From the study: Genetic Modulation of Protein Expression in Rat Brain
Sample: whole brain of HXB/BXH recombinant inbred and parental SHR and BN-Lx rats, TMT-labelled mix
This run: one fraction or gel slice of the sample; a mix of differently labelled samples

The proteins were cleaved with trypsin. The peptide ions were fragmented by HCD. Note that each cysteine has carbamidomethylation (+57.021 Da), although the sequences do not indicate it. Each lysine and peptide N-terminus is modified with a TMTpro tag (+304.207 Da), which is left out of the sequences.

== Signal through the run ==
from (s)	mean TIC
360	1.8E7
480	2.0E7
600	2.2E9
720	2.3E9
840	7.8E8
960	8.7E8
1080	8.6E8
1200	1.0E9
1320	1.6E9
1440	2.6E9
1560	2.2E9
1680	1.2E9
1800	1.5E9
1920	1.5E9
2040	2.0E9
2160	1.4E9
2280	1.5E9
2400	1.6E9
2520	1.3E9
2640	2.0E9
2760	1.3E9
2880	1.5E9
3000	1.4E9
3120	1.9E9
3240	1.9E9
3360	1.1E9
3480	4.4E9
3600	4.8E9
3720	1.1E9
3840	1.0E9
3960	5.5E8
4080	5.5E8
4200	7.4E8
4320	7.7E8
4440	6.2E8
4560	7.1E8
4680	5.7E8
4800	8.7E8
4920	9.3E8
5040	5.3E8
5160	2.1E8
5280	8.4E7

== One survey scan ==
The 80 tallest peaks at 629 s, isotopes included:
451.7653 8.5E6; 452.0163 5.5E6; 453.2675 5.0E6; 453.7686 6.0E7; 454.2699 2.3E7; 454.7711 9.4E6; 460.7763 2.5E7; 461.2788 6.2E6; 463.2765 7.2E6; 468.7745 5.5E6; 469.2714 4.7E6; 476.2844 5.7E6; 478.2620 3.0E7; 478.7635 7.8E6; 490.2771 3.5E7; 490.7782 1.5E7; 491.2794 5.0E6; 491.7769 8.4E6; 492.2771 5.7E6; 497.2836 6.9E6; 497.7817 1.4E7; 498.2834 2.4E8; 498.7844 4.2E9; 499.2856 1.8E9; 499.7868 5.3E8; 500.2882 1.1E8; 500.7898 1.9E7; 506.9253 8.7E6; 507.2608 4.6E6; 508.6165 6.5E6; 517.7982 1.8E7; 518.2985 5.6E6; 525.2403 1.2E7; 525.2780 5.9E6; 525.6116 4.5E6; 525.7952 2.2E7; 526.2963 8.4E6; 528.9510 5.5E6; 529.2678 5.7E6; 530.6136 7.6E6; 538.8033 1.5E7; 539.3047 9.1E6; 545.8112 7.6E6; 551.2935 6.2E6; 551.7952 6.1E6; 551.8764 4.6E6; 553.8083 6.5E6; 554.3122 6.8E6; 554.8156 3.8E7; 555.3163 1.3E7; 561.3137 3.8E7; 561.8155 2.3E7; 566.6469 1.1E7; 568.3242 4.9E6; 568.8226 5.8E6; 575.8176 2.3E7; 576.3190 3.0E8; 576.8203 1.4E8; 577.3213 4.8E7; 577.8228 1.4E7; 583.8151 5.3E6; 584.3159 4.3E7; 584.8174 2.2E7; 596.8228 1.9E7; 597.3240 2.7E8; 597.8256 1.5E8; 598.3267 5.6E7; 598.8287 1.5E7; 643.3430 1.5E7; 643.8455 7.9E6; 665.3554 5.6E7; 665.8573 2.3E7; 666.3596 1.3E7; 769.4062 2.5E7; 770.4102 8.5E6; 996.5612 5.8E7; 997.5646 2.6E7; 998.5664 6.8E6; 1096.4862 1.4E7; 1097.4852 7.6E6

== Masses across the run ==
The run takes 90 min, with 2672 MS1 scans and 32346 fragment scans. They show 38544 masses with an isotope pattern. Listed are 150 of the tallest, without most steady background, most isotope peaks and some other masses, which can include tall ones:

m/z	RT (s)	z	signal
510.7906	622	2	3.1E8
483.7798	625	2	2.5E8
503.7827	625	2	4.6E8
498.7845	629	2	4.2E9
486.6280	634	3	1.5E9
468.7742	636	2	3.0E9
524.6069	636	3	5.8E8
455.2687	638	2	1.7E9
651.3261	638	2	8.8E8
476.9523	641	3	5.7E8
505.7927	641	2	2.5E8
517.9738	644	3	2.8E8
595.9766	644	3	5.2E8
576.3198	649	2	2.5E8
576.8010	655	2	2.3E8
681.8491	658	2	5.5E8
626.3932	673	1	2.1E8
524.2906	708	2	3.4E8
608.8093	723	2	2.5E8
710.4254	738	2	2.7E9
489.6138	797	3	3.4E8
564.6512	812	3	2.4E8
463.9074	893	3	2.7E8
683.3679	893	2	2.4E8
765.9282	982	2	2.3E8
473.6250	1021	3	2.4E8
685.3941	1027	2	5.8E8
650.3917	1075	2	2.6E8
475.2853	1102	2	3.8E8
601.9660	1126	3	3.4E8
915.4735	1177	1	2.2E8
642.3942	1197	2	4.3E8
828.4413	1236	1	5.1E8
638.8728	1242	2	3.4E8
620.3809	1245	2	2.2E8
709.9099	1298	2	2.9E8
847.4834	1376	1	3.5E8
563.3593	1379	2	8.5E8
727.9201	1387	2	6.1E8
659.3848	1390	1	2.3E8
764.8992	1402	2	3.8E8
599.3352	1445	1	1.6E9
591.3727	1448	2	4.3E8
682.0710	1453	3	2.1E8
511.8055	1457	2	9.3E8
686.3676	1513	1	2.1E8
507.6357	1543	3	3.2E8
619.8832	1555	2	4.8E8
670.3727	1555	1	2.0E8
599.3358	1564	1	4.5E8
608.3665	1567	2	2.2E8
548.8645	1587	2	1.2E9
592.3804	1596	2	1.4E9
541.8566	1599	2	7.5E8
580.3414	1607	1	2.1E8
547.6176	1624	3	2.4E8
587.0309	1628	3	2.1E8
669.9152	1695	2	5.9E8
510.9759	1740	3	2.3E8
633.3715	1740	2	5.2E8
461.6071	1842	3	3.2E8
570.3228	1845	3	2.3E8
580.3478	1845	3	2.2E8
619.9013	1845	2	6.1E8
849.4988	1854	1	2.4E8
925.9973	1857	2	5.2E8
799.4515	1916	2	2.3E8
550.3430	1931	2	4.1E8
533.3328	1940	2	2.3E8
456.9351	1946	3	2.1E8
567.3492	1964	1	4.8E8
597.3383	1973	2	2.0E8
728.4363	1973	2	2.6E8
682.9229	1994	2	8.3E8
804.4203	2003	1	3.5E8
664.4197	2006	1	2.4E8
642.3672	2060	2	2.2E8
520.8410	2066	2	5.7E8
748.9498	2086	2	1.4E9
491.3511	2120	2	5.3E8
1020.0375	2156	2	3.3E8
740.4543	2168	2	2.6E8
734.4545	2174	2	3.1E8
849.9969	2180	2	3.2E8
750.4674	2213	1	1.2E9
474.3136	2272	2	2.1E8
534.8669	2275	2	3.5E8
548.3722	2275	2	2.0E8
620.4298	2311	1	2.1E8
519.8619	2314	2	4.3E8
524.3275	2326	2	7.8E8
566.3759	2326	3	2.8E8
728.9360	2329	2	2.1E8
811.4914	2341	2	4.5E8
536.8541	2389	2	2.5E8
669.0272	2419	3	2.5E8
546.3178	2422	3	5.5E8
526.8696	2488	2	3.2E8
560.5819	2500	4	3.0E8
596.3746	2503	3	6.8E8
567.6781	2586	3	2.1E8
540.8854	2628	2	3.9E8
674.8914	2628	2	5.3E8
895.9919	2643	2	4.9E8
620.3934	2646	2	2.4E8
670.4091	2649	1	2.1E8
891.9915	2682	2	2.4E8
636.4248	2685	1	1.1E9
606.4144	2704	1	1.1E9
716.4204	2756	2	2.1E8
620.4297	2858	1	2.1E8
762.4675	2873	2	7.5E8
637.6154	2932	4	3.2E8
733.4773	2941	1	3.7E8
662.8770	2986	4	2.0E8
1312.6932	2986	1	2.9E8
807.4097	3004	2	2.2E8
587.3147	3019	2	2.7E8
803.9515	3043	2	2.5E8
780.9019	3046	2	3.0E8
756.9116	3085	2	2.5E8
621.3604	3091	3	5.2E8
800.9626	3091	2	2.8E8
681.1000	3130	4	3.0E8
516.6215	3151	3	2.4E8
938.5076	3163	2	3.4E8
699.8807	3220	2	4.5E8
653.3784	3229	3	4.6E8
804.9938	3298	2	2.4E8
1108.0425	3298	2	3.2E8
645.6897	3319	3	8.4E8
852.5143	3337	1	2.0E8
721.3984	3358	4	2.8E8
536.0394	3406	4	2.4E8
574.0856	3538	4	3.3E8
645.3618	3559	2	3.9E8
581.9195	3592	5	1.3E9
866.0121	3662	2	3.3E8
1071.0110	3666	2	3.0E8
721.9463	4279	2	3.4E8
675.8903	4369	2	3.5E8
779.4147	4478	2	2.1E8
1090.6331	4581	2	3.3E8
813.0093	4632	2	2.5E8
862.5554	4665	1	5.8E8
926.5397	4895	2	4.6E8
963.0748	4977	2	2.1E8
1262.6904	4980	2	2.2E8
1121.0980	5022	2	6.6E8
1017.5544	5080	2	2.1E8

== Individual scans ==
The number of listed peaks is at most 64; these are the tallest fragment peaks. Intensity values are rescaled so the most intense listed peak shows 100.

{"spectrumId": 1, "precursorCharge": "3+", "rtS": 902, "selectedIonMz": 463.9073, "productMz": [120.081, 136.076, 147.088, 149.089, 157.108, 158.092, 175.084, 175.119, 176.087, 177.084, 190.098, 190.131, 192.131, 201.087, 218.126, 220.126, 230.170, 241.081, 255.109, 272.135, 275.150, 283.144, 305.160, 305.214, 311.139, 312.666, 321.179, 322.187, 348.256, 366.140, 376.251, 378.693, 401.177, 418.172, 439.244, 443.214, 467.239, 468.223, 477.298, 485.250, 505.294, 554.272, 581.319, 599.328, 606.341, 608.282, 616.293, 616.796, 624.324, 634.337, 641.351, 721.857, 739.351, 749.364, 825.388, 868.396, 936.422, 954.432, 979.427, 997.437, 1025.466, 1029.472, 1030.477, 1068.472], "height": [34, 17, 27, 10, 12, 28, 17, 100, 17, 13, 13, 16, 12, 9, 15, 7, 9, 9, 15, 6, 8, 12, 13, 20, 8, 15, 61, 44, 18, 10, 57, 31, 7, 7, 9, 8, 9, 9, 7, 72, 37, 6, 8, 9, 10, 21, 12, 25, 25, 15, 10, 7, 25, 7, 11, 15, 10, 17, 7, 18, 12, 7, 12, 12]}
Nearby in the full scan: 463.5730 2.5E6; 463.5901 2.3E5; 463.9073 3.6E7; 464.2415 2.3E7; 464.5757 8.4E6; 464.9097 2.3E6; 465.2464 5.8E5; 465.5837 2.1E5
Interpreted peaks: 175.119 y_1, 322.187 y_2, 485.250 y_3, 641.351 y_4, 321.179 y_4 2+, 378.693 y_5 2+, 443.214 y_6 2+, 376.251 b_1, 505.294 b_2, 634.337 b_3, 749.364 b_4, 157.108 y_1-H2O, 158.092 y_1-NH3, 305.160 y_2-NH3, 467.239 y_3-H2O, 468.223 y_3-NH3, 624.324 y_4-NH3, 312.666 y_4-NH3 2+, 739.351 y_5-NH3, 868.396 y_6-NH3, 997.437 y_7-NH3, 348.256 a_1, 477.298 a_2, 606.341 a_3, 272.135 int DR, 283.144 int YF-CO, 311.139 int YF, 401.177 int EDR, 120.081 imm(F), 136.076 imm(Y), 305.214 cleaved tag
Candidate: AEEDRYFR
Confidence: 99%
Next best: none in contention
Protein: ATPase inhibitor, mitochondrial (Atp5if1, Q03344)

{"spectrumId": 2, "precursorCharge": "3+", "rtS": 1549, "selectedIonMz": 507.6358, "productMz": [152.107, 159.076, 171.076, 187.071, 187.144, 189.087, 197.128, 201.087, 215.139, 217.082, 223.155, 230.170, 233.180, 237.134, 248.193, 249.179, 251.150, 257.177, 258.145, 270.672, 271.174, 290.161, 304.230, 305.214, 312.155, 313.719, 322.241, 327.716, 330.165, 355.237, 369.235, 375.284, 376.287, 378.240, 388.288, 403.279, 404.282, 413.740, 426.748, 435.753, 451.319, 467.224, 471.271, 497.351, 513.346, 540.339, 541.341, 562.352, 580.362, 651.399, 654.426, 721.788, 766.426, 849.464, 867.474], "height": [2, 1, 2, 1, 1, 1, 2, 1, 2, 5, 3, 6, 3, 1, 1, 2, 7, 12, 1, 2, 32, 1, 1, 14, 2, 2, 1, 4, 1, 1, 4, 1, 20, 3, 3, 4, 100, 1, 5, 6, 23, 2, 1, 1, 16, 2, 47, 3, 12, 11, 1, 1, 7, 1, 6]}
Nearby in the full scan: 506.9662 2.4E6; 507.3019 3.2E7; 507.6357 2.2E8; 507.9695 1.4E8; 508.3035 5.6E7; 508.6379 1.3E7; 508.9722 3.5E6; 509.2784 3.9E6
Interpreted peaks: 451.319 y_1, 580.362 y_2, 651.399 y_3, 766.426 y_4, 867.474 y_5, 404.282 b_1, 541.341 b_2, 271.174 b_2 2+, 654.426 b_3, 327.716 b_3 2+, 378.240 b_4 2+, 435.753 b_5 2+, 471.271 b_6 2+, 562.352 y_2-H2O, 849.464 y_5-H2O, 369.235 b_4-H2O 2+, 426.748 b_5-H2O 2+, 376.287 a_1, 513.346 a_2, 159.076 int DA-CO, 187.071 int DA, 187.144 int LT-CO, 189.087 int TD-CO, 197.128 int LT-H2O, 201.087 int AE, 215.139 int LT, 217.082 int TD, 223.155 int HL-CO, 251.150 int HL, 312.155 int LTD-H2O, 330.165 int LTD, 467.224 int HLTD, 305.214 cleaved tag
Candidate: VHLTDAEK
Confidence: 99%
Next best: none in contention
Protein: Hemoglobin subunit beta-1 (Hbb, P02091) (or a close relative)

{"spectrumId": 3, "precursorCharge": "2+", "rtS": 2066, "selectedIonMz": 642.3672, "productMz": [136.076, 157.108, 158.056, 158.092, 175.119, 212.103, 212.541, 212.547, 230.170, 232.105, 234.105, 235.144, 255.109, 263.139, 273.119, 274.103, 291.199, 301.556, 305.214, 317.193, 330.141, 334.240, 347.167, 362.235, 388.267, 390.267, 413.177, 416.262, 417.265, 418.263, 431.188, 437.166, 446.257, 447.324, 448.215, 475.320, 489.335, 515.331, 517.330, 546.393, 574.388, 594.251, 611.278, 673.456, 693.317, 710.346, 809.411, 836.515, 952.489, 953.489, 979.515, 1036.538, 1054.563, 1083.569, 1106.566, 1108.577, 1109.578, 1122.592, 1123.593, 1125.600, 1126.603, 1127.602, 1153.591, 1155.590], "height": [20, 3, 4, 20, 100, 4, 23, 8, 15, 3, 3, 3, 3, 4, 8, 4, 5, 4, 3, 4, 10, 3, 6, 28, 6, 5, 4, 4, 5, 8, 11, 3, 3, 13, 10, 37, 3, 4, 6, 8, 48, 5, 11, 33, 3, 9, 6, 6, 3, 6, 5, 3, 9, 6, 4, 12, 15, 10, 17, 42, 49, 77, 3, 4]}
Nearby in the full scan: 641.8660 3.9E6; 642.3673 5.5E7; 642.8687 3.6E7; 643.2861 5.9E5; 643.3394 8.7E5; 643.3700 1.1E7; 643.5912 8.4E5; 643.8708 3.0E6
Interpreted peaks: 175.119 y_1, 347.167 y_3, 448.215 y_4, 611.278 y_5, 710.346 y_6, 809.411 y_7, 362.235 b_1, 475.320 b_2, 574.388 b_3, 673.456 b_4, 836.515 b_5, 157.108 y_1-H2O, 158.092 y_1-NH3, 273.119 y_2-NH3, 330.141 y_3-NH3, 431.188 y_4-NH3, 594.251 y_5-NH3, 693.317 y_6-NH3, 334.240 a_1, 447.324 a_2, 546.393 a_3, 235.144 int VY-CO, 263.139 int VY, 274.103 int TGD, 437.166 int YTGD, 136.076 imm(Y), 305.214 cleaved tag
Candidate: GIVVYTGDR
Confidence: 99%
Next best: none in contention
Protein: Sodium/potassium-transporting ATPase subunit alpha-1 (Atp1a1, P06685)

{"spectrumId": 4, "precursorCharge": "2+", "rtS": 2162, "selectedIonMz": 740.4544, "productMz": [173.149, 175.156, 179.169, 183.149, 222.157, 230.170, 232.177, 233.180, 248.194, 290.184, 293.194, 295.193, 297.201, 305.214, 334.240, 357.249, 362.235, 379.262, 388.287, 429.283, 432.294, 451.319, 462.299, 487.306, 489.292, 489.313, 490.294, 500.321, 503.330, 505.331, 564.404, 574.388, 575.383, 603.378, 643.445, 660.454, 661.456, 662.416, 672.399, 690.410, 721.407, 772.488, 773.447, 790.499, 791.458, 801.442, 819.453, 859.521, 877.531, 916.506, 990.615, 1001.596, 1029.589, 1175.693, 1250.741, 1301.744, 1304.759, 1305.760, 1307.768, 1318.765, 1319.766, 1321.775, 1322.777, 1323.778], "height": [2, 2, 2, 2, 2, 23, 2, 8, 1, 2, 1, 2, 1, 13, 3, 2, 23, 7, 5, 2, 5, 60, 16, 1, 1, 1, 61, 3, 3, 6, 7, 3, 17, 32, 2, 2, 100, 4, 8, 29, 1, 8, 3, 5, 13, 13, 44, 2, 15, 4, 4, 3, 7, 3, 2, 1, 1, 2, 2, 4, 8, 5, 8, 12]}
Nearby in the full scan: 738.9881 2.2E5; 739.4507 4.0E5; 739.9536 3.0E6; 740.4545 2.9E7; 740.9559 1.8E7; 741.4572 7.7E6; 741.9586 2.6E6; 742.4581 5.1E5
Interpreted peaks: 451.319 y_1, 564.404 y_2, 661.456 y_3, 790.499 y_4, 877.531 y_5, 990.615 y_6, 362.235 b_1, 490.294 b_2, 603.378 b_3, 690.410 b_4, 819.453 b_5, 916.506 b_6, 1029.589 b_7, 643.445 y_3-H2O, 772.488 y_4-H2O, 859.521 y_5-H2O, 672.399 b_4-H2O, 801.442 b_5-H2O, 334.240 a_1, 462.299 a_2, 575.383 a_3, 662.416 a_4, 791.458 a_5, 1001.596 a_7, 305.214 cleaved tag
Candidate: GQISEPLK
Confidence: 99%
Next best: none in contention
Protein: Hexokinase-1 (Hk1, P05708)

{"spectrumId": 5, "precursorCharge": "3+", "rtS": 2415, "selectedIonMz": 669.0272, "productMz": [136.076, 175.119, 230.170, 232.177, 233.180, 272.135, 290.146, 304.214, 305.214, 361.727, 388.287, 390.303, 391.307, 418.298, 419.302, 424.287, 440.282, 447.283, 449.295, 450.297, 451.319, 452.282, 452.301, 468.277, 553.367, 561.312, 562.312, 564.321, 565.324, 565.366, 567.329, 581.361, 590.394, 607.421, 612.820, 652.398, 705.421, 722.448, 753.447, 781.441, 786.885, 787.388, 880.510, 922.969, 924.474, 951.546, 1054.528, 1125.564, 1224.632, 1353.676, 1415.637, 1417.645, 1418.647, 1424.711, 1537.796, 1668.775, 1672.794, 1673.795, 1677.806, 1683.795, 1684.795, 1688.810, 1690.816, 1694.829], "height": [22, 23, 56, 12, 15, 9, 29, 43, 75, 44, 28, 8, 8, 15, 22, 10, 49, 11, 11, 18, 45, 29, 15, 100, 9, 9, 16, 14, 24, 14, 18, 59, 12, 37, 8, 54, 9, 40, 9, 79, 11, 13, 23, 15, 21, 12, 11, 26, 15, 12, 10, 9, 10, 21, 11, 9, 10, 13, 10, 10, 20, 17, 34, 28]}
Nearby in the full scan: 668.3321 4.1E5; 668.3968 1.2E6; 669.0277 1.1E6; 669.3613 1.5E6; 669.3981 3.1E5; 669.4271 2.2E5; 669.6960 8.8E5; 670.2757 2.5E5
Interpreted peaks: 451.319 y_1, 607.421 y_2, 304.214 y_2 2+, 722.448 y_3, 361.727 y_3 2+, 1054.528 y_6, 1125.564 y_7, 1224.632 y_8, 612.820 y_8 2+, 1353.676 y_9, 1424.711 y_10, 1537.796 y_11, 468.277 b_1, 581.361 b_2, 652.398 b_3, 781.441 b_4, 880.510 b_5, 951.546 b_6, 590.394 y_2-NH3, 705.421 y_3-NH3, 440.282 a_1, 553.367 a_2, 753.447 a_4, 272.135 int DR, 136.076 imm(Y), 305.214 cleaved tag
Candidate: YLAEVACGDDRK
Confidence: 99%
Next best: none in contention
Protein: 14-3-3 protein theta (Ywhaq, P68255)

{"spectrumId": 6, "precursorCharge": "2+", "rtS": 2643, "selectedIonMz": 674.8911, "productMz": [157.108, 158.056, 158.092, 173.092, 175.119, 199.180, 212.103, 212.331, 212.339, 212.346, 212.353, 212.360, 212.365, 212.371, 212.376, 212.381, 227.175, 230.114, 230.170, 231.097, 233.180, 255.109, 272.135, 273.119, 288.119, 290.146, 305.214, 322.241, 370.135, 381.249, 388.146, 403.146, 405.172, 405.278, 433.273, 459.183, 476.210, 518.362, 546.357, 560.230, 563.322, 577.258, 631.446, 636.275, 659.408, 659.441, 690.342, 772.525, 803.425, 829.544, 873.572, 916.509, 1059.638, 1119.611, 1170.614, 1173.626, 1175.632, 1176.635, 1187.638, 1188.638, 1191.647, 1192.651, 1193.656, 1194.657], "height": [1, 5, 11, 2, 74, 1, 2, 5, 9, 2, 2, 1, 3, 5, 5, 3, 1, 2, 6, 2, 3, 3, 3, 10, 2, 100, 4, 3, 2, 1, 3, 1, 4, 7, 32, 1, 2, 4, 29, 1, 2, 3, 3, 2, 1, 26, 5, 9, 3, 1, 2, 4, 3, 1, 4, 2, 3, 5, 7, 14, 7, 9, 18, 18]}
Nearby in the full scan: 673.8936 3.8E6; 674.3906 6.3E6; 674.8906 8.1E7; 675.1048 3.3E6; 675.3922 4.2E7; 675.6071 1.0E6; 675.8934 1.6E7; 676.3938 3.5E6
Interpreted peaks: 175.119 y_1, 290.146 y_2, 405.172 y_3, 476.210 y_4, 577.258 y_5, 690.342 y_6, 803.425 y_7, 916.509 y_8, 433.273 b_1, 546.357 b_2, 659.441 b_3, 772.525 b_4, 873.572 b_5, 1059.638 b_7, 157.108 y_1-H2O, 158.092 y_1-NH3, 272.135 y_2-H2O, 273.119 y_2-NH3, 388.146 y_3-NH3, 459.183 y_4-NH3, 560.230 y_5-NH3, 405.278 a_1, 518.362 a_2, 631.446 a_3, 173.092 int TA, 199.180 int LL-CO, 227.175 int LL, 288.119 int TAD, 403.146 int TADD, 305.214 cleaved tag
Candidate: QLLLTADDR
Confidence: 99%
Next best: none in contention
Protein: Fructose-bisphosphate aldolase A (Aldoa, P05065)

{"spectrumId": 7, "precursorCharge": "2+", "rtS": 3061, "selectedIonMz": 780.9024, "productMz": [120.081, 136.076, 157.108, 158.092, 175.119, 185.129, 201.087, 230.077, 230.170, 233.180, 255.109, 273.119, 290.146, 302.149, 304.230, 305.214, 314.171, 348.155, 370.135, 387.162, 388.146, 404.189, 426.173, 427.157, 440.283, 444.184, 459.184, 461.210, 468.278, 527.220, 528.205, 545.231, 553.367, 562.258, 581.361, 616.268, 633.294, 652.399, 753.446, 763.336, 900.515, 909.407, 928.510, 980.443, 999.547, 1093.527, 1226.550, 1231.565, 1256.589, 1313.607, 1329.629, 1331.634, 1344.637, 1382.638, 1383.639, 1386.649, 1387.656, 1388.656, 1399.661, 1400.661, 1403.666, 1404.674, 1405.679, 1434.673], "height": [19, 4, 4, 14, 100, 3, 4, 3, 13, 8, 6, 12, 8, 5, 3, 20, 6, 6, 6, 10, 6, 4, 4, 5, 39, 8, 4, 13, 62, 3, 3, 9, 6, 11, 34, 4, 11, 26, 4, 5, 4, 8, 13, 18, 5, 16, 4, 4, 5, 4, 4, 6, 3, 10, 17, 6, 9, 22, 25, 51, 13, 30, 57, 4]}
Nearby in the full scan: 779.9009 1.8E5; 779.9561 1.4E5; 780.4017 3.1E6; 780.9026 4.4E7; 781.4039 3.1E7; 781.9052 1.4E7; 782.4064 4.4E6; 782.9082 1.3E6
Interpreted peaks: 175.119 y_1, 290.146 y_2, 404.189 y_3, 461.210 y_4, 562.258 y_5, 633.294 y_6, 909.407 y_8, 980.443 y_9, 1093.527 y_10, 468.278 b_1, 581.361 b_2, 652.399 b_3, 928.510 b_5, 999.547 b_6, 157.108 y_1-H2O, 158.092 y_1-NH3, 273.119 y_2-NH3, 387.162 y_3-NH3, 444.184 y_4-NH3, 545.231 y_5-NH3, 616.268 y_6-NH3, 763.336 y_7-NH3, 440.283 a_1, 553.367 a_2, 900.515 a_5, 185.129 int LA, 201.087 int AE, 230.077 int ND, 314.171 int LAE, 348.155 int AEF, 388.146 int TGND, 120.081 imm(F), 136.076 imm(Y), 305.214 cleaved tag
Candidate: YLAEFATGNDR
Confidence: 99%
Next best: none in contention
Protein: 14-3-3 protein epsilon (Ywhae, P62260)

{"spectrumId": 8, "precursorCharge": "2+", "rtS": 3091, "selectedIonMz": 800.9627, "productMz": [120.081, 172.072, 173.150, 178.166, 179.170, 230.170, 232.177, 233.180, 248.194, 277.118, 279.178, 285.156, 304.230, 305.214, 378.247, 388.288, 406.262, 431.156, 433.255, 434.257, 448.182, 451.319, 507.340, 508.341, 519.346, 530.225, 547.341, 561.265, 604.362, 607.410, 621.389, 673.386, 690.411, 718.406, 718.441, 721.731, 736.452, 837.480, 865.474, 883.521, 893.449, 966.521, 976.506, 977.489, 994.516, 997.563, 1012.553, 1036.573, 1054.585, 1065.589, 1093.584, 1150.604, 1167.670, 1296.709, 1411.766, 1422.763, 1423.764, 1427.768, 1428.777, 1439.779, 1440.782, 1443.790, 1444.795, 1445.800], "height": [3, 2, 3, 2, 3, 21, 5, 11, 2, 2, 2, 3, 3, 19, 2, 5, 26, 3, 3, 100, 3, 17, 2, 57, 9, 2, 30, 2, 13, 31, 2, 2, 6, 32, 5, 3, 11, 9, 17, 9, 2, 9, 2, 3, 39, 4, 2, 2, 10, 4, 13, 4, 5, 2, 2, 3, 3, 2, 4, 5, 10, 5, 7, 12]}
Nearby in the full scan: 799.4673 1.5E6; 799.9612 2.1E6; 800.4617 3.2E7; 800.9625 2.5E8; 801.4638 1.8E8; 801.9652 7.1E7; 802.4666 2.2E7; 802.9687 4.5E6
Interpreted peaks: 451.319 y_1, 508.341 y_2, 607.410 y_3, 736.452 y_4, 883.521 y_5, 997.563 y_6, 1054.585 y_7, 1167.670 y_8, 434.257 b_1, 547.341 b_2, 604.362 b_3, 718.406 b_4, 865.474 b_5, 994.516 b_6, 1093.584 b_7, 1150.604 b_8, 718.441 y_4-H2O, 433.255 y_5-H2O 2+, 1036.573 y_7-H2O, 976.506 b_6-H2O, 977.489 b_6-NH3, 406.262 a_1, 519.346 a_2, 690.411 a_4, 837.480 a_5, 966.521 a_6, 1065.589 a_7, 172.072 int GN, 277.118 int FE, 285.156 int IGN, 448.182 int GNFE, 120.081 imm(F), 305.214 cleaved tag
Candidate: EIGNFEVGK
Confidence: 99%
Next best: none in contention
Protein: Guanine deaminase (Gda, Q9WTT6)

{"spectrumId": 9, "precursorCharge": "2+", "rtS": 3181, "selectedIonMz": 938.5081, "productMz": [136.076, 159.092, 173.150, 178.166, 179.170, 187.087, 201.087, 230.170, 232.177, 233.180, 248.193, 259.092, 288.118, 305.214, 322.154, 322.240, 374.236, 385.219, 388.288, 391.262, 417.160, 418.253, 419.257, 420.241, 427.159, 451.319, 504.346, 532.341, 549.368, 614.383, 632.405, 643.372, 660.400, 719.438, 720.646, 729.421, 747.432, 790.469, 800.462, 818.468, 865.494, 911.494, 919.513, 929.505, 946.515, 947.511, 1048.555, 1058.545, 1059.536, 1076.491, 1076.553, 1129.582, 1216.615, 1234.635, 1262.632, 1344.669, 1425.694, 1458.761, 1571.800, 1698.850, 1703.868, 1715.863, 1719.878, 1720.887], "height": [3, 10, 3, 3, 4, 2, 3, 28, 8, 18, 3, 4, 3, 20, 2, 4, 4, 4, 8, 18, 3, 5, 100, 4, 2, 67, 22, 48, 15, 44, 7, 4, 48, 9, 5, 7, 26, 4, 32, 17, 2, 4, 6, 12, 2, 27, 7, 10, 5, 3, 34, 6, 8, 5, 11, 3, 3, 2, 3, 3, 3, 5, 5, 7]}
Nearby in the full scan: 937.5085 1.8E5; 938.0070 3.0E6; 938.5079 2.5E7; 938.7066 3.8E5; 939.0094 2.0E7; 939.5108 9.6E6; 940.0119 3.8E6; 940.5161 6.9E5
Interpreted peaks: 451.319 y_1, 614.383 y_2, 800.462 y_3, 929.505 y_4, 1058.545 y_5, 1129.582 y_6, 1216.615 y_7, 1344.669 y_8, 419.257 b_1, 532.341 b_2, 660.400 b_3, 747.432 b_4, 818.468 b_5, 947.511 b_6, 1076.553 b_7, 1262.632 b_8, 1425.694 b_9, 911.494 y_4-H2O, 643.372 b_3-NH3, 729.421 b_4-H2O, 1059.536 b_7-NH3, 391.262 a_1, 504.346 a_2, 632.405 a_3, 719.438 a_4, 790.469 a_5, 919.513 a_6, 1048.555 a_7, 1234.635 a_8, 201.087 int AE, 259.092 int EE, 288.118 int SAE, 417.160 int SAEE, 136.076 imm(Y), 159.092 imm(W), 305.214 cleaved tag
Candidate: NLQSAEEWYK
Confidence: 99%
Next best: none in contention
Protein: Alpha-internexin (Ina, P23565)

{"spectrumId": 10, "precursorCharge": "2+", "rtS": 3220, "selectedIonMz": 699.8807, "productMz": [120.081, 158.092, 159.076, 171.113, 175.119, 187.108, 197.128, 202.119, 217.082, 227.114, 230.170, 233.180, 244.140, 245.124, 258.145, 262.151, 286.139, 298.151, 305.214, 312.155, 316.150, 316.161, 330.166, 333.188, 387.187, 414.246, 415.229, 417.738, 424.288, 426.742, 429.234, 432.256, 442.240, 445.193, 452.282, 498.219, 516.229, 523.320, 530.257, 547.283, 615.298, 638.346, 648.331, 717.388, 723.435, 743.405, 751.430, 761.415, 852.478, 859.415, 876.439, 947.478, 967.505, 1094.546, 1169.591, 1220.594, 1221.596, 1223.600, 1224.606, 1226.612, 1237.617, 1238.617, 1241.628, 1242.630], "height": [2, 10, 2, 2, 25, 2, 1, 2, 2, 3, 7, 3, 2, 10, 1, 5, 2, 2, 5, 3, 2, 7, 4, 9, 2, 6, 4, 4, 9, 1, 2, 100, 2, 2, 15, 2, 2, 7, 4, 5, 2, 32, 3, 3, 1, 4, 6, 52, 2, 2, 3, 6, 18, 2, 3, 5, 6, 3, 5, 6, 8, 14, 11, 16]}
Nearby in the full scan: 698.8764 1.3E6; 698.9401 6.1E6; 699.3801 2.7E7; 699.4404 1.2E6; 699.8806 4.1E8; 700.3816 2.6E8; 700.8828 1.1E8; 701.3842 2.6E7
Interpreted peaks: 175.119 y_1, 262.151 y_2, 333.188 y_3, 432.256 y_4, 547.283 y_5, 648.331 y_6, 761.415 y_7, 876.439 y_8, 947.478 y_9, 452.282 b_1, 523.320 b_2, 638.346 b_3, 751.430 b_4, 852.478 b_5, 967.505 b_6, 158.092 y_1-NH3, 244.140 y_2-H2O, 245.124 y_2-NH3, 316.161 y_3-NH3, 414.246 y_4-H2O, 415.229 y_4-NH3, 530.257 y_5-NH3, 743.405 y_7-H2O, 859.415 y_8-NH3, 424.288 a_1, 723.435 a_4, 159.076 int AS, 171.113 int VA, 217.082 int TD, 258.145 int VAS, 286.139 int DVA, 312.155 int DLT-H2O, 316.150 int TDV, 330.166 int DLT, 387.187 int TDVA, 429.234 int LTDV, 445.193 int DLTD, 120.081 imm(F), 305.214 cleaved tag
Candidate: FADLTDVASR
Confidence: 99%
Next best: none in contention
Protein: Glial fibrillary acidic protein (Gfap, P47819)

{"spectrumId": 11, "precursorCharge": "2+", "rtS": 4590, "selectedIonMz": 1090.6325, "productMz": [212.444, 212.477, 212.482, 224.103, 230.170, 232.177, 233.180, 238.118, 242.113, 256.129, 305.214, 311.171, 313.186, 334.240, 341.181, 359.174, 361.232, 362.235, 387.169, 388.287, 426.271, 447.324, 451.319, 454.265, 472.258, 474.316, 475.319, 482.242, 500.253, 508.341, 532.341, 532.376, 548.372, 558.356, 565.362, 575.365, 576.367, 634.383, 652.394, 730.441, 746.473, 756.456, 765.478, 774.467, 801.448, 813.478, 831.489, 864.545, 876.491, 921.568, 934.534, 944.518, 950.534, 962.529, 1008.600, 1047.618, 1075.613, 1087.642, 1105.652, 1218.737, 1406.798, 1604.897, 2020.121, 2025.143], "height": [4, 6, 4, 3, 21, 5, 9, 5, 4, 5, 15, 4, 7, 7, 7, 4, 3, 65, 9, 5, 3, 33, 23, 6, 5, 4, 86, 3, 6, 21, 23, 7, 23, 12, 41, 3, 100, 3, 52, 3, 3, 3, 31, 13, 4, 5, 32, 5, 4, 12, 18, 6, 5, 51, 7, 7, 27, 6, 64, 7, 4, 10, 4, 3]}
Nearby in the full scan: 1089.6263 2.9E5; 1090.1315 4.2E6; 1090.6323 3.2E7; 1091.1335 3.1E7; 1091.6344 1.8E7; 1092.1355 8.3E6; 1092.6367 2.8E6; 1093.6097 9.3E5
Interpreted peaks: 451.319 y_1, 508.341 y_2, 565.362 y_3, 652.394 y_4, 765.478 y_5, 864.545 y_6, 921.568 y_7, 1008.600 y_8, 1105.652 y_9, 1218.737 y_10, 1406.798 y_12, 1604.897 y_14, 362.235 b_1, 475.319 b_2, 576.367 b_3, 774.467 b_5, 831.489 b_6, 962.529 b_7, 1075.613 b_8, 634.383 y_4-H2O, 1087.642 y_9-H2O, 558.356 b_3-H2O, 756.456 b_5-H2O, 813.478 b_6-H2O, 944.518 b_7-H2O, 334.240 a_1, 447.324 a_2, 548.372 a_3, 746.473 a_5, 934.534 a_7, 1047.618 a_8, 224.103 int PSG-H2O, 238.118 int PTG-H2O, 242.113 int PSG, 256.129 int PTG, 341.181 int PSGV, 387.169 int PTGM, 454.265 int PSGVL, 500.253 int PTGML, 305.214 cleaved tag
Candidate: GLTPTGMLPSGVLSGGK
Confidence: 99%
Next best: none in contention
Protein: Protein phosphatase 3 catalytic subunit alpha (Ppp3ca, P63329)

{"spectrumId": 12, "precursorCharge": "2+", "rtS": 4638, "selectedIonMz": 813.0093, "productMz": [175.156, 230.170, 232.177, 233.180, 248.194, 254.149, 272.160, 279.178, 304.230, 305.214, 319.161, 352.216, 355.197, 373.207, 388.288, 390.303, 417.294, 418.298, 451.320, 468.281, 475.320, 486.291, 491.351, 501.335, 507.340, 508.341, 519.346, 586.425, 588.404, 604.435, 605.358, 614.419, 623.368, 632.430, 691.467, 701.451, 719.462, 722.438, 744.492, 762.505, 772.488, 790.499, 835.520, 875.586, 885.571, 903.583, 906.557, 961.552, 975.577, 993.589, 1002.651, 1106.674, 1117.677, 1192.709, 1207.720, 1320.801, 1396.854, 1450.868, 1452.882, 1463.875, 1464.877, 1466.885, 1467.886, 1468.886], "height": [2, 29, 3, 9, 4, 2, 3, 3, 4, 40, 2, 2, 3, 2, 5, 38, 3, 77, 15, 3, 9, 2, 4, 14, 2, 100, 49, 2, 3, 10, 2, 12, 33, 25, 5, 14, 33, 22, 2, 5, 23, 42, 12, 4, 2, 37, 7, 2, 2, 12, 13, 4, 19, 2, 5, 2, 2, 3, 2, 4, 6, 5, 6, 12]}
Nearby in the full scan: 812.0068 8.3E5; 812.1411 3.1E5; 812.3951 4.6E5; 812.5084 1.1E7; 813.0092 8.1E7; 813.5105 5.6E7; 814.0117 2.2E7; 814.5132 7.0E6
Interpreted peaks: 451.320 y_1, 508.341 y_2, 623.368 y_3, 722.438 y_4, 835.520 y_5, 906.557 y_6, 993.589 y_7, 1106.674 y_8, 1207.720 y_9, 418.298 b_1, 519.346 b_2, 632.430 b_3, 719.462 b_4, 790.499 b_5, 903.583 b_6, 1002.651 b_7, 1117.677 b_8, 605.358 y_3-H2O, 975.577 y_7-H2O, 501.335 b_2-H2O, 614.419 b_3-H2O, 701.451 b_4-H2O, 772.488 b_5-H2O, 885.571 b_6-H2O, 390.303 a_1, 491.351 a_2, 604.435 a_3, 691.467 a_4, 762.505 a_5, 875.586 a_6, 254.149 int LSA-H2O, 272.160 int LSA, 373.207 int TLSA, 305.214 cleaved tag
Candidate: LTLSALVDGK
Confidence: 99%
Next best: none in contention
Protein: Non-selective voltage-gated ion channel VDAC3 (Vdac3, Q9R1Z0) (or a close relative)

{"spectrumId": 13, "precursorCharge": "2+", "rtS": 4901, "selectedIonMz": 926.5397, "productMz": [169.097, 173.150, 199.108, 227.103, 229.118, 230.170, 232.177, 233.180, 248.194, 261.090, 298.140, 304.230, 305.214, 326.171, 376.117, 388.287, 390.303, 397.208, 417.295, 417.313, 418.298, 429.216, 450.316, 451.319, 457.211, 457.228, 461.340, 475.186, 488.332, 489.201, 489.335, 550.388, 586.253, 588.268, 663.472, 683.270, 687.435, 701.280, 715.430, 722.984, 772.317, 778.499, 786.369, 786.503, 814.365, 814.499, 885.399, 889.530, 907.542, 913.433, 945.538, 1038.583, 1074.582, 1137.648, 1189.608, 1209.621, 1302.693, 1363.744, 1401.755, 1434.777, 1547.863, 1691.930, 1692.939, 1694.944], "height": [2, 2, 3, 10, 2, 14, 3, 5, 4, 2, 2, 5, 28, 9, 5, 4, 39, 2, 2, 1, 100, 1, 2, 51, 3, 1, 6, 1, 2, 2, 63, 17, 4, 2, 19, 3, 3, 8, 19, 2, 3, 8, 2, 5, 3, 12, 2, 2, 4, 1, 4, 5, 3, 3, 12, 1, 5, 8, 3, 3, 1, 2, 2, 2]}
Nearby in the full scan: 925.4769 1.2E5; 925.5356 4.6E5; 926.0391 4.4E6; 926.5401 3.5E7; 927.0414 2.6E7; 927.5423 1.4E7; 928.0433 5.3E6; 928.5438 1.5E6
Interpreted peaks: 451.319 y_1, 550.388 y_2, 663.472 y_3, 778.499 y_4, 907.542 y_5, 1038.583 y_6, 1137.648 y_7, 1363.744 y_9, 1434.777 y_10, 418.298 b_1, 489.335 b_2, 715.430 b_4, 814.499 b_5, 945.538 b_6, 1074.582 b_7, 1189.608 b_8, 1302.693 b_9, 1401.755 b_10, 889.530 y_5-H2O, 390.303 a_1, 461.340 a_2, 687.435 a_4, 786.503 a_5, 169.097 int AP, 199.108 int PE-CO, 227.103 int PE, 229.118 int EV, 261.090 int ME, 298.140 int APE, 326.171 int PEV, 376.117 int MED, 397.208 int APEV, 457.211 int PEVM, 457.228 int EDLV, 475.186 int VMED, 489.201 int EVME, 586.253 int PEVME, 701.280 int PEVMED, 305.214 cleaved tag
Candidate: LAPEVMEDLVK
Confidence: 99%
Next best: none in contention
Protein: Visinin-like protein 1 (Vsnl1, P62762)

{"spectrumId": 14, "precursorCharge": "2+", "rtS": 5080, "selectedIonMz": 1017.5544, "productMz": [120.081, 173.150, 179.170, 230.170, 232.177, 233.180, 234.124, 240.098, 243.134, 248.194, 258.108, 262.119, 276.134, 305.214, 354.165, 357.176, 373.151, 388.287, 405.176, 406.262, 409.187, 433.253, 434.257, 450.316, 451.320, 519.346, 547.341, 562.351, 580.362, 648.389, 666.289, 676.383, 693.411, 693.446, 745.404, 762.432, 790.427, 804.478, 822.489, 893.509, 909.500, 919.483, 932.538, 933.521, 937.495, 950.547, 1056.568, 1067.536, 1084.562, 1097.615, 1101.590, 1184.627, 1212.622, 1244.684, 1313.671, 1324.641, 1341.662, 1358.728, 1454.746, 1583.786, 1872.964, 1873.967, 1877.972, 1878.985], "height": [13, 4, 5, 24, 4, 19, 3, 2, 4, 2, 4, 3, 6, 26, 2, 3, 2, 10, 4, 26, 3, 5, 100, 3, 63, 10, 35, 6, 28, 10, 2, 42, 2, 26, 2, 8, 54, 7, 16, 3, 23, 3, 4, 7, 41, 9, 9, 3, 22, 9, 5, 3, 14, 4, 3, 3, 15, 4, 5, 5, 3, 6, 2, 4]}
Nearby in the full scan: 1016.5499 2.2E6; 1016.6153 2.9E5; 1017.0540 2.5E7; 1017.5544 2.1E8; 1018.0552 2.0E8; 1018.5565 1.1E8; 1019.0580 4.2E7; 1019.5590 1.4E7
Interpreted peaks: 451.320 y_1, 580.362 y_2, 693.446 y_3, 822.489 y_4, 950.547 y_5, 1097.615 y_6, 1244.684 y_7, 1358.728 y_8, 434.257 b_1, 547.341 b_2, 676.383 b_3, 790.427 b_4, 937.495 b_5, 1084.562 b_6, 1212.622 b_7, 1341.662 b_8, 1454.746 b_9, 1583.786 b_10, 562.351 y_2-H2O, 804.478 y_4-H2O, 932.538 y_5-H2O, 933.521 y_5-NH3, 919.483 b_5-H2O, 1067.536 b_6-NH3, 1324.641 b_8-NH3, 406.262 a_1, 519.346 a_2, 648.389 a_3, 762.432 a_4, 909.500 a_5, 1056.568 a_6, 1184.627 a_7, 1313.671 a_8, 234.124 int NF-CO, 240.098 int QE-H2O, 243.134 int LE, 258.108 int QE, 262.119 int NF, 276.134 int FQ, 357.176 int LEN, 405.176 int FQE, 409.187 int NFF, 120.081 imm(F), 305.214 cleaved tag
Candidate: ELENFFQELEK
Confidence: 99%
Next best: none in contention
Protein: Calretinin (Calb2, P47728)

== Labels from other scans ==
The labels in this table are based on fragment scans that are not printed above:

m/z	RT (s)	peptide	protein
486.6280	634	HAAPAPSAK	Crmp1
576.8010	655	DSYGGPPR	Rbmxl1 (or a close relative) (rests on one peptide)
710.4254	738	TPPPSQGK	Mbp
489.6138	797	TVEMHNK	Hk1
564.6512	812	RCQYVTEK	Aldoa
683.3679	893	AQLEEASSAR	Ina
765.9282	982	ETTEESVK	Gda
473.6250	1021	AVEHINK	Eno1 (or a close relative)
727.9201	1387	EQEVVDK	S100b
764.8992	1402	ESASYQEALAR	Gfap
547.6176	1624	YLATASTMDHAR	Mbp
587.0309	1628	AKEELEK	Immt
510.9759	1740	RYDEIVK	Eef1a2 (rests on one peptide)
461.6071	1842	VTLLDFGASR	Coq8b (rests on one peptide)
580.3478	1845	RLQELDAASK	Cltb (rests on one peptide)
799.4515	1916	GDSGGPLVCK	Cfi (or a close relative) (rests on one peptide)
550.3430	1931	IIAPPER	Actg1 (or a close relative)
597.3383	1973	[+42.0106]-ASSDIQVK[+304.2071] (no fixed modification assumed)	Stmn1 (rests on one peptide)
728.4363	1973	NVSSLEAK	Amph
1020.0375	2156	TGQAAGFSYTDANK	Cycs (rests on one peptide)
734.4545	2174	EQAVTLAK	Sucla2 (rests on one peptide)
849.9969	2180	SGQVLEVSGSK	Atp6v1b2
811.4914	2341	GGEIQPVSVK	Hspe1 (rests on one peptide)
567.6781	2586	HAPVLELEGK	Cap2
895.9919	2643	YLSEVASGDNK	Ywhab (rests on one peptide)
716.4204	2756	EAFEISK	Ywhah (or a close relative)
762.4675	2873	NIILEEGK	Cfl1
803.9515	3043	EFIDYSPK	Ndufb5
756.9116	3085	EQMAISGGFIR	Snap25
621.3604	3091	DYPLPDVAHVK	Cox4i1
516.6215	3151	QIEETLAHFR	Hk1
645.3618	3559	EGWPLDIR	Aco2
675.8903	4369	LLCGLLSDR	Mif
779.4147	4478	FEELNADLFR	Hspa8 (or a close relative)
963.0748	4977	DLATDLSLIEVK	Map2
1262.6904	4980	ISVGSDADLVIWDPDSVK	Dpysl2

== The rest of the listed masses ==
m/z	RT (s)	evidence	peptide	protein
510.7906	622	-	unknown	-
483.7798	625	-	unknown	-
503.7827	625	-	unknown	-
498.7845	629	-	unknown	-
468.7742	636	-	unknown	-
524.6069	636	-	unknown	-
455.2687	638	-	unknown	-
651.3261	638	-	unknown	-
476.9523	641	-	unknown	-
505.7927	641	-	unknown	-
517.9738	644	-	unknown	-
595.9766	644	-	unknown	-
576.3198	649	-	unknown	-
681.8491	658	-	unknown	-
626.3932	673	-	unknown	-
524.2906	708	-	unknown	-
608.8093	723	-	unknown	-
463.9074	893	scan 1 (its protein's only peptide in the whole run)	AEEDRYFR	Atp5if1 (rests on one peptide)
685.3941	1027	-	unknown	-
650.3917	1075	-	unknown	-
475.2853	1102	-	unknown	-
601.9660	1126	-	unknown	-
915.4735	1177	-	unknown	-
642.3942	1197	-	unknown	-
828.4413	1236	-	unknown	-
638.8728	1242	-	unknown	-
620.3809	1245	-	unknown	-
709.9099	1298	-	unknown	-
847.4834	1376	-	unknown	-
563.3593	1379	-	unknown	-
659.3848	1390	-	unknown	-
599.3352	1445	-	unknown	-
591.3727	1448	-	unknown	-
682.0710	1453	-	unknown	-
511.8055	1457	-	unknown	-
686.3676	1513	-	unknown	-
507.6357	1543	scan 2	VHLTDAEK	Hbb (or a close relative)
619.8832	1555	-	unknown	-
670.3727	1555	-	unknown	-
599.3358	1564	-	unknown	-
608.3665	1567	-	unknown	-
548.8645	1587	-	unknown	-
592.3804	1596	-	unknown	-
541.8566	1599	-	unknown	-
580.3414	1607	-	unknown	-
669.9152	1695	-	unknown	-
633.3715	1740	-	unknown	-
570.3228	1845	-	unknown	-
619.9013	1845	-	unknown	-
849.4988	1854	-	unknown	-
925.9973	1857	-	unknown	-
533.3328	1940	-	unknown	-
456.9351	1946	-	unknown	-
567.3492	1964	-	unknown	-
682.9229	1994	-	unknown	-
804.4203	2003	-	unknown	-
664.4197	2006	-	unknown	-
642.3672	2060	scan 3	GIVVYTGDR	Atp1a1
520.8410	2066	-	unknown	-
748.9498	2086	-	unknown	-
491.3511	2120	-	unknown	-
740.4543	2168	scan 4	GQISEPLK	Hk1
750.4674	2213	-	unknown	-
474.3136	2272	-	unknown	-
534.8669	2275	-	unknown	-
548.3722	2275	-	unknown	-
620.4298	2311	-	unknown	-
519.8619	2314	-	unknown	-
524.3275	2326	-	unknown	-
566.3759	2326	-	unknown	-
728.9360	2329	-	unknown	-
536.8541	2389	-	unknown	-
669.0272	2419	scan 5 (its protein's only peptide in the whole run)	YLAEVACGDDRK	Ywhaq (rests on one peptide)
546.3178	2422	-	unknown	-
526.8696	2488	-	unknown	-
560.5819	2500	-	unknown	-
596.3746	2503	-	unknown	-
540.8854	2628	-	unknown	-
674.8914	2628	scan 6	QLLLTADDR	Aldoa
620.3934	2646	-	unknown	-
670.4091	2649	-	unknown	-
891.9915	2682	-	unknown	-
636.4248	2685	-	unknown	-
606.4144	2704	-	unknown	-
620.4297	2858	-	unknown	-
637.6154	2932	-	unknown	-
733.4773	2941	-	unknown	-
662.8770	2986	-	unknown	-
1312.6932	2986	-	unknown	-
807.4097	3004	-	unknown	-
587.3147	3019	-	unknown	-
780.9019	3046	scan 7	YLAEFATGNDR	Ywhae
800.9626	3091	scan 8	EIGNFEVGK	Gda
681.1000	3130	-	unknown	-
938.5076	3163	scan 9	NLQSAEEWYK	Ina
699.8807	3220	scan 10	FADLTDVASR	Gfap
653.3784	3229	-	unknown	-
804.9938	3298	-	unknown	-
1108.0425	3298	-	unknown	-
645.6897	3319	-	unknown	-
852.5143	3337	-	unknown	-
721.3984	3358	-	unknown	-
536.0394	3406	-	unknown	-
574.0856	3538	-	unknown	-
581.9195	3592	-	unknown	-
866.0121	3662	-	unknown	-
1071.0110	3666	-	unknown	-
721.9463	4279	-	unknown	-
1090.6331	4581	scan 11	GLTPTGMLPSGVLSGGK	Ppp3ca
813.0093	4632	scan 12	LTLSALVDGK	Vdac3 (or a close relative)
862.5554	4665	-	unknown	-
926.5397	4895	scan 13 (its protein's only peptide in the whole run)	LAPEVMEDLVK	Vsnl1 (rests on one peptide)
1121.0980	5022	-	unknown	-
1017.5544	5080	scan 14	ELENFFQELEK	Calb2

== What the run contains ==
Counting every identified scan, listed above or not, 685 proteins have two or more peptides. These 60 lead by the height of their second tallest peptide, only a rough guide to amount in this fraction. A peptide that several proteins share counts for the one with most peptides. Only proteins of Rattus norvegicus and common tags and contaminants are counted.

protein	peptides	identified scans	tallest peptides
Glial fibrillary acidic protein (Gfap, P47819)	6	16	4.5E8 3.8E8 1.0E7
Hexokinase-1 (Hk1, P05708)	11	24	3.4E8 2.6E8 2.4E8
Myelin basic protein (Mbp, P02688)	6	80	2.7E9 2.4E8 1.1E8
Alpha-internexin (Ina, P23565)	9	28	3.4E8 2.4E8 5.0E7
Fructose-bisphosphate aldolase A (Aldoa, P05065)	4	14	5.3E8 2.4E8 2.8E7
Guanine deaminase (Gda, Q9WTT6)	4	9	2.8E8 2.3E8 6.4E6
Dihydropyrimidinase-related protein 2 (Dpysl2, P47942)	4	30	4.9E8 2.2E8 5.1E7
Actin, cytoplasmic 2 (Actg1, P63259) (or a close relative)	7	13	4.1E8 2.2E8 3.1E6
Alpha-enolase (Eno1, P04764)	4	36	2.4E8 2.0E8 1.1E7
Spectrin alpha chain, non-erythrocytic 1 (Sptan1, P16086)	14	28	6.0E8 1.6E8 2.1E7
Dihydropyrimidinase-related protein 4 (Dpysl4, Q62951)	2	7	5.0E8 1.0E8
Sodium/potassium-transporting ATPase subunit alpha-3 (Atp1a3, P06687)	6	19	1.8E8 9.0E7 2.1E7
Macrophage migration inhibitory factor (Mif, P30904)	2	10	3.5E8 8.8E7
Neural cell adhesion molecule 1 (Ncam1, P13596)	6	15	1.7E8 8.5E7 7.4E7
Hemoglobin subunit beta-1 (Hbb, P02091)	6	18	3.2E8 8.0E7 2.2E7
Ras-related protein Rab-6A (Rab6a, Q9WVB1)	3	15	8.1E7 7.8E7 4.4E7
Clathrin heavy chain 1 (Cltc, P11442)	7	16	1.4E8 7.7E7 6.6E7
Microtubule-associated protein 1A (Map1a, P34926)	8	18	1.6E8 6.8E7 3.0E7
Catenin beta-1 (Ctnnb1, Q9WU82)	6	11	7.7E7 6.8E7 5.3E7
Sarcoplasmic/endoplasmic reticulum calcium ATPase 2 (Atp2a2, P11507)	6	21	6.7E7 6.2E7 5.8E7
Stress-induced-phosphoprotein 1 (Stip1, O35814)	5	11	1.1E8 5.9E7 6.1E6
Pyruvate kinase PKM (Pkm, P11980)	3	35	8.3E7 5.8E7 5.5E6
MICOS complex subunit Mic60 (Immt, Q3KR86)	4	11	2.1E8 5.7E7 8.8E6
Neuromodulin (Gap43, P07936)	5	11	7.9E7 5.5E7 3.8E7
Malate dehydrogenase, mitochondrial (Mdh2, P04636)	3	20	1.1E8 5.3E7 1.8E6
Dihydropyrimidinase-related protein 3 (Dpysl3, Q62952)	2	3	6.5E7 5.0E7
Ubiquitin-like modifier-activating enzyme 1 (Uba1, Q5U300)	7	14	5.2E7 4.7E7 3.2E7
Sodium/potassium-transporting ATPase subunit alpha-1 (Atp1a1, P06685)	8	18	2.2E8 4.6E7 3.7E7
Spectrin beta chain (Sptbn1, A6JQC5)	7	9	1.3E8 4.6E7 3.1E7
Isoaspartyl peptidase/L-asparaginase (Asrgl1, Q8VI04)	3	9	1.5E8 4.4E7 2.4E6
Cytoplasmic dynein 1 heavy chain 1 (Dync1h1, P38650)	12	22	5.3E7 4.2E7 1.5E7
14-3-3 protein eta (Ywhah, P68511)	5	12	2.1E8 4.2E7 4.9E6
Phosphatidylethanolamine-binding protein 1 (Pebp1, P31044)	3	9	1.2E8 4.1E7 8.9E6
Peptidyl-prolyl cis-trans isomerase D (Ppid, Q6DGG0)	4	8	5.5E7 4.1E7 4.7E6
Cytoskeleton-associated protein 5 (Ckap5, A0A8I6ALB1)	4	6	1.7E8 3.9E7 1.4E6
Transitional endoplasmic reticulum ATPase (Vcp, P46462)	5	10	7.9E7 3.7E7 2.3E7
small monomeric GTPase (Rab5c, F7ERX6)	3	10	1.0E8 3.7E7 2.9E7
Charged multivesicular body protein 5 (Chmp5, Q4QQV8)	3	3	3.9E7 3.7E7 1.1E6
Glycogen phosphorylase, brain form (Pygb, P53534)	4	7	4.9E7 3.6E7 1.6E7
Glutamate receptor 2 (Gria2, P19491)	4	6	3.8E7 3.6E7 2.1E6
G protein-regulated inducer of neurite outgrowth 1 (Gprin1, A0A8I6AJM0)	4	7	4.6E7 3.5E7 1.2E6
CAP-Gly domain-containing linker protein 1 (Clip1, Q9JK25)	4	6	6.5E7 3.5E7 8.0E6
Myosin-10 (Myh10, Q9JLT0)	5	11	7.5E7 3.3E7 6.0E6
Opioid-binding protein/cell adhesion molecule (Opcml, P32736)	4	10	1.8E8 3.2E7 1.7E6
NADH dehydrogenase [ubiquinone] 1 beta subcomplex subunit 10 (Ndufb10, A6HCX0)	3	13	1.6E8 3.1E7 3.9E6
Dynein light chain 2, cytoplasmic (Dynll2, Q78P75)	2	13	1.1E8 3.0E7
Cofilin-1 (Cfl1, P45592)	2	12	7.5E8 3.0E7
Citrate synthase, mitochondrial (Cs, Q8VHF5)	3	11	1.0E8 3.0E7 3.6E6
Aconitate hydratase, mitochondrial (Aco2, Q9ER34)	5	15	3.9E8 2.9E7 2.1E7
Prelamin-A/C (Lmna, P48679)	5	8	1.1E8 2.8E7 6.7E6
Erythrocyte membrane protein band 4.1-like 3 (Epb41l3, A0A8I6AAL7)	4	8	3.7E7 2.7E7 1.7E7
Na(+)/H(+) exchange regulatory cofactor NHE-RF1 (Nherf1, Q9JJ19)	4	8	4.3E7 2.6E7 2.7E6
Dynamin-1 (Dnm1, P21575)	8	20	2.9E7 2.5E7 2.5E7
ATP synthase F(1) complex catalytic subunit beta, mitochondrial (Atp5f1b, P10719)	6	13	6.1E7 2.5E7 2.5E7
Calcium/calmodulin-dependent protein kinase type II subunit alpha (Camk2a, P11275)	3	12	6.6E7 2.4E7 3.0E6
Alpha-centractin (Actr1a, P85515)	3	10	4.9E7 2.4E7 4.2E6
ADP/ATP translocase 2 (Slc25a5, Q09073)	5	12	4.0E7 2.2E7 2.8E6
Ankyrin 1 (Ank1, A0A8I5ZJ94)	4	6	3.5E7 2.2E7 1.9E7
Tyrosine-protein phosphatase non-receptor type substrate 1 (Sirpa, P97710)	2	6	2.2E7 2.2E7
proton-translocating NAD(P)(+) transhydrogenase (Nnt, A0A8I6A0P0)	4	5	5.0E7 2.2E7 1.8E6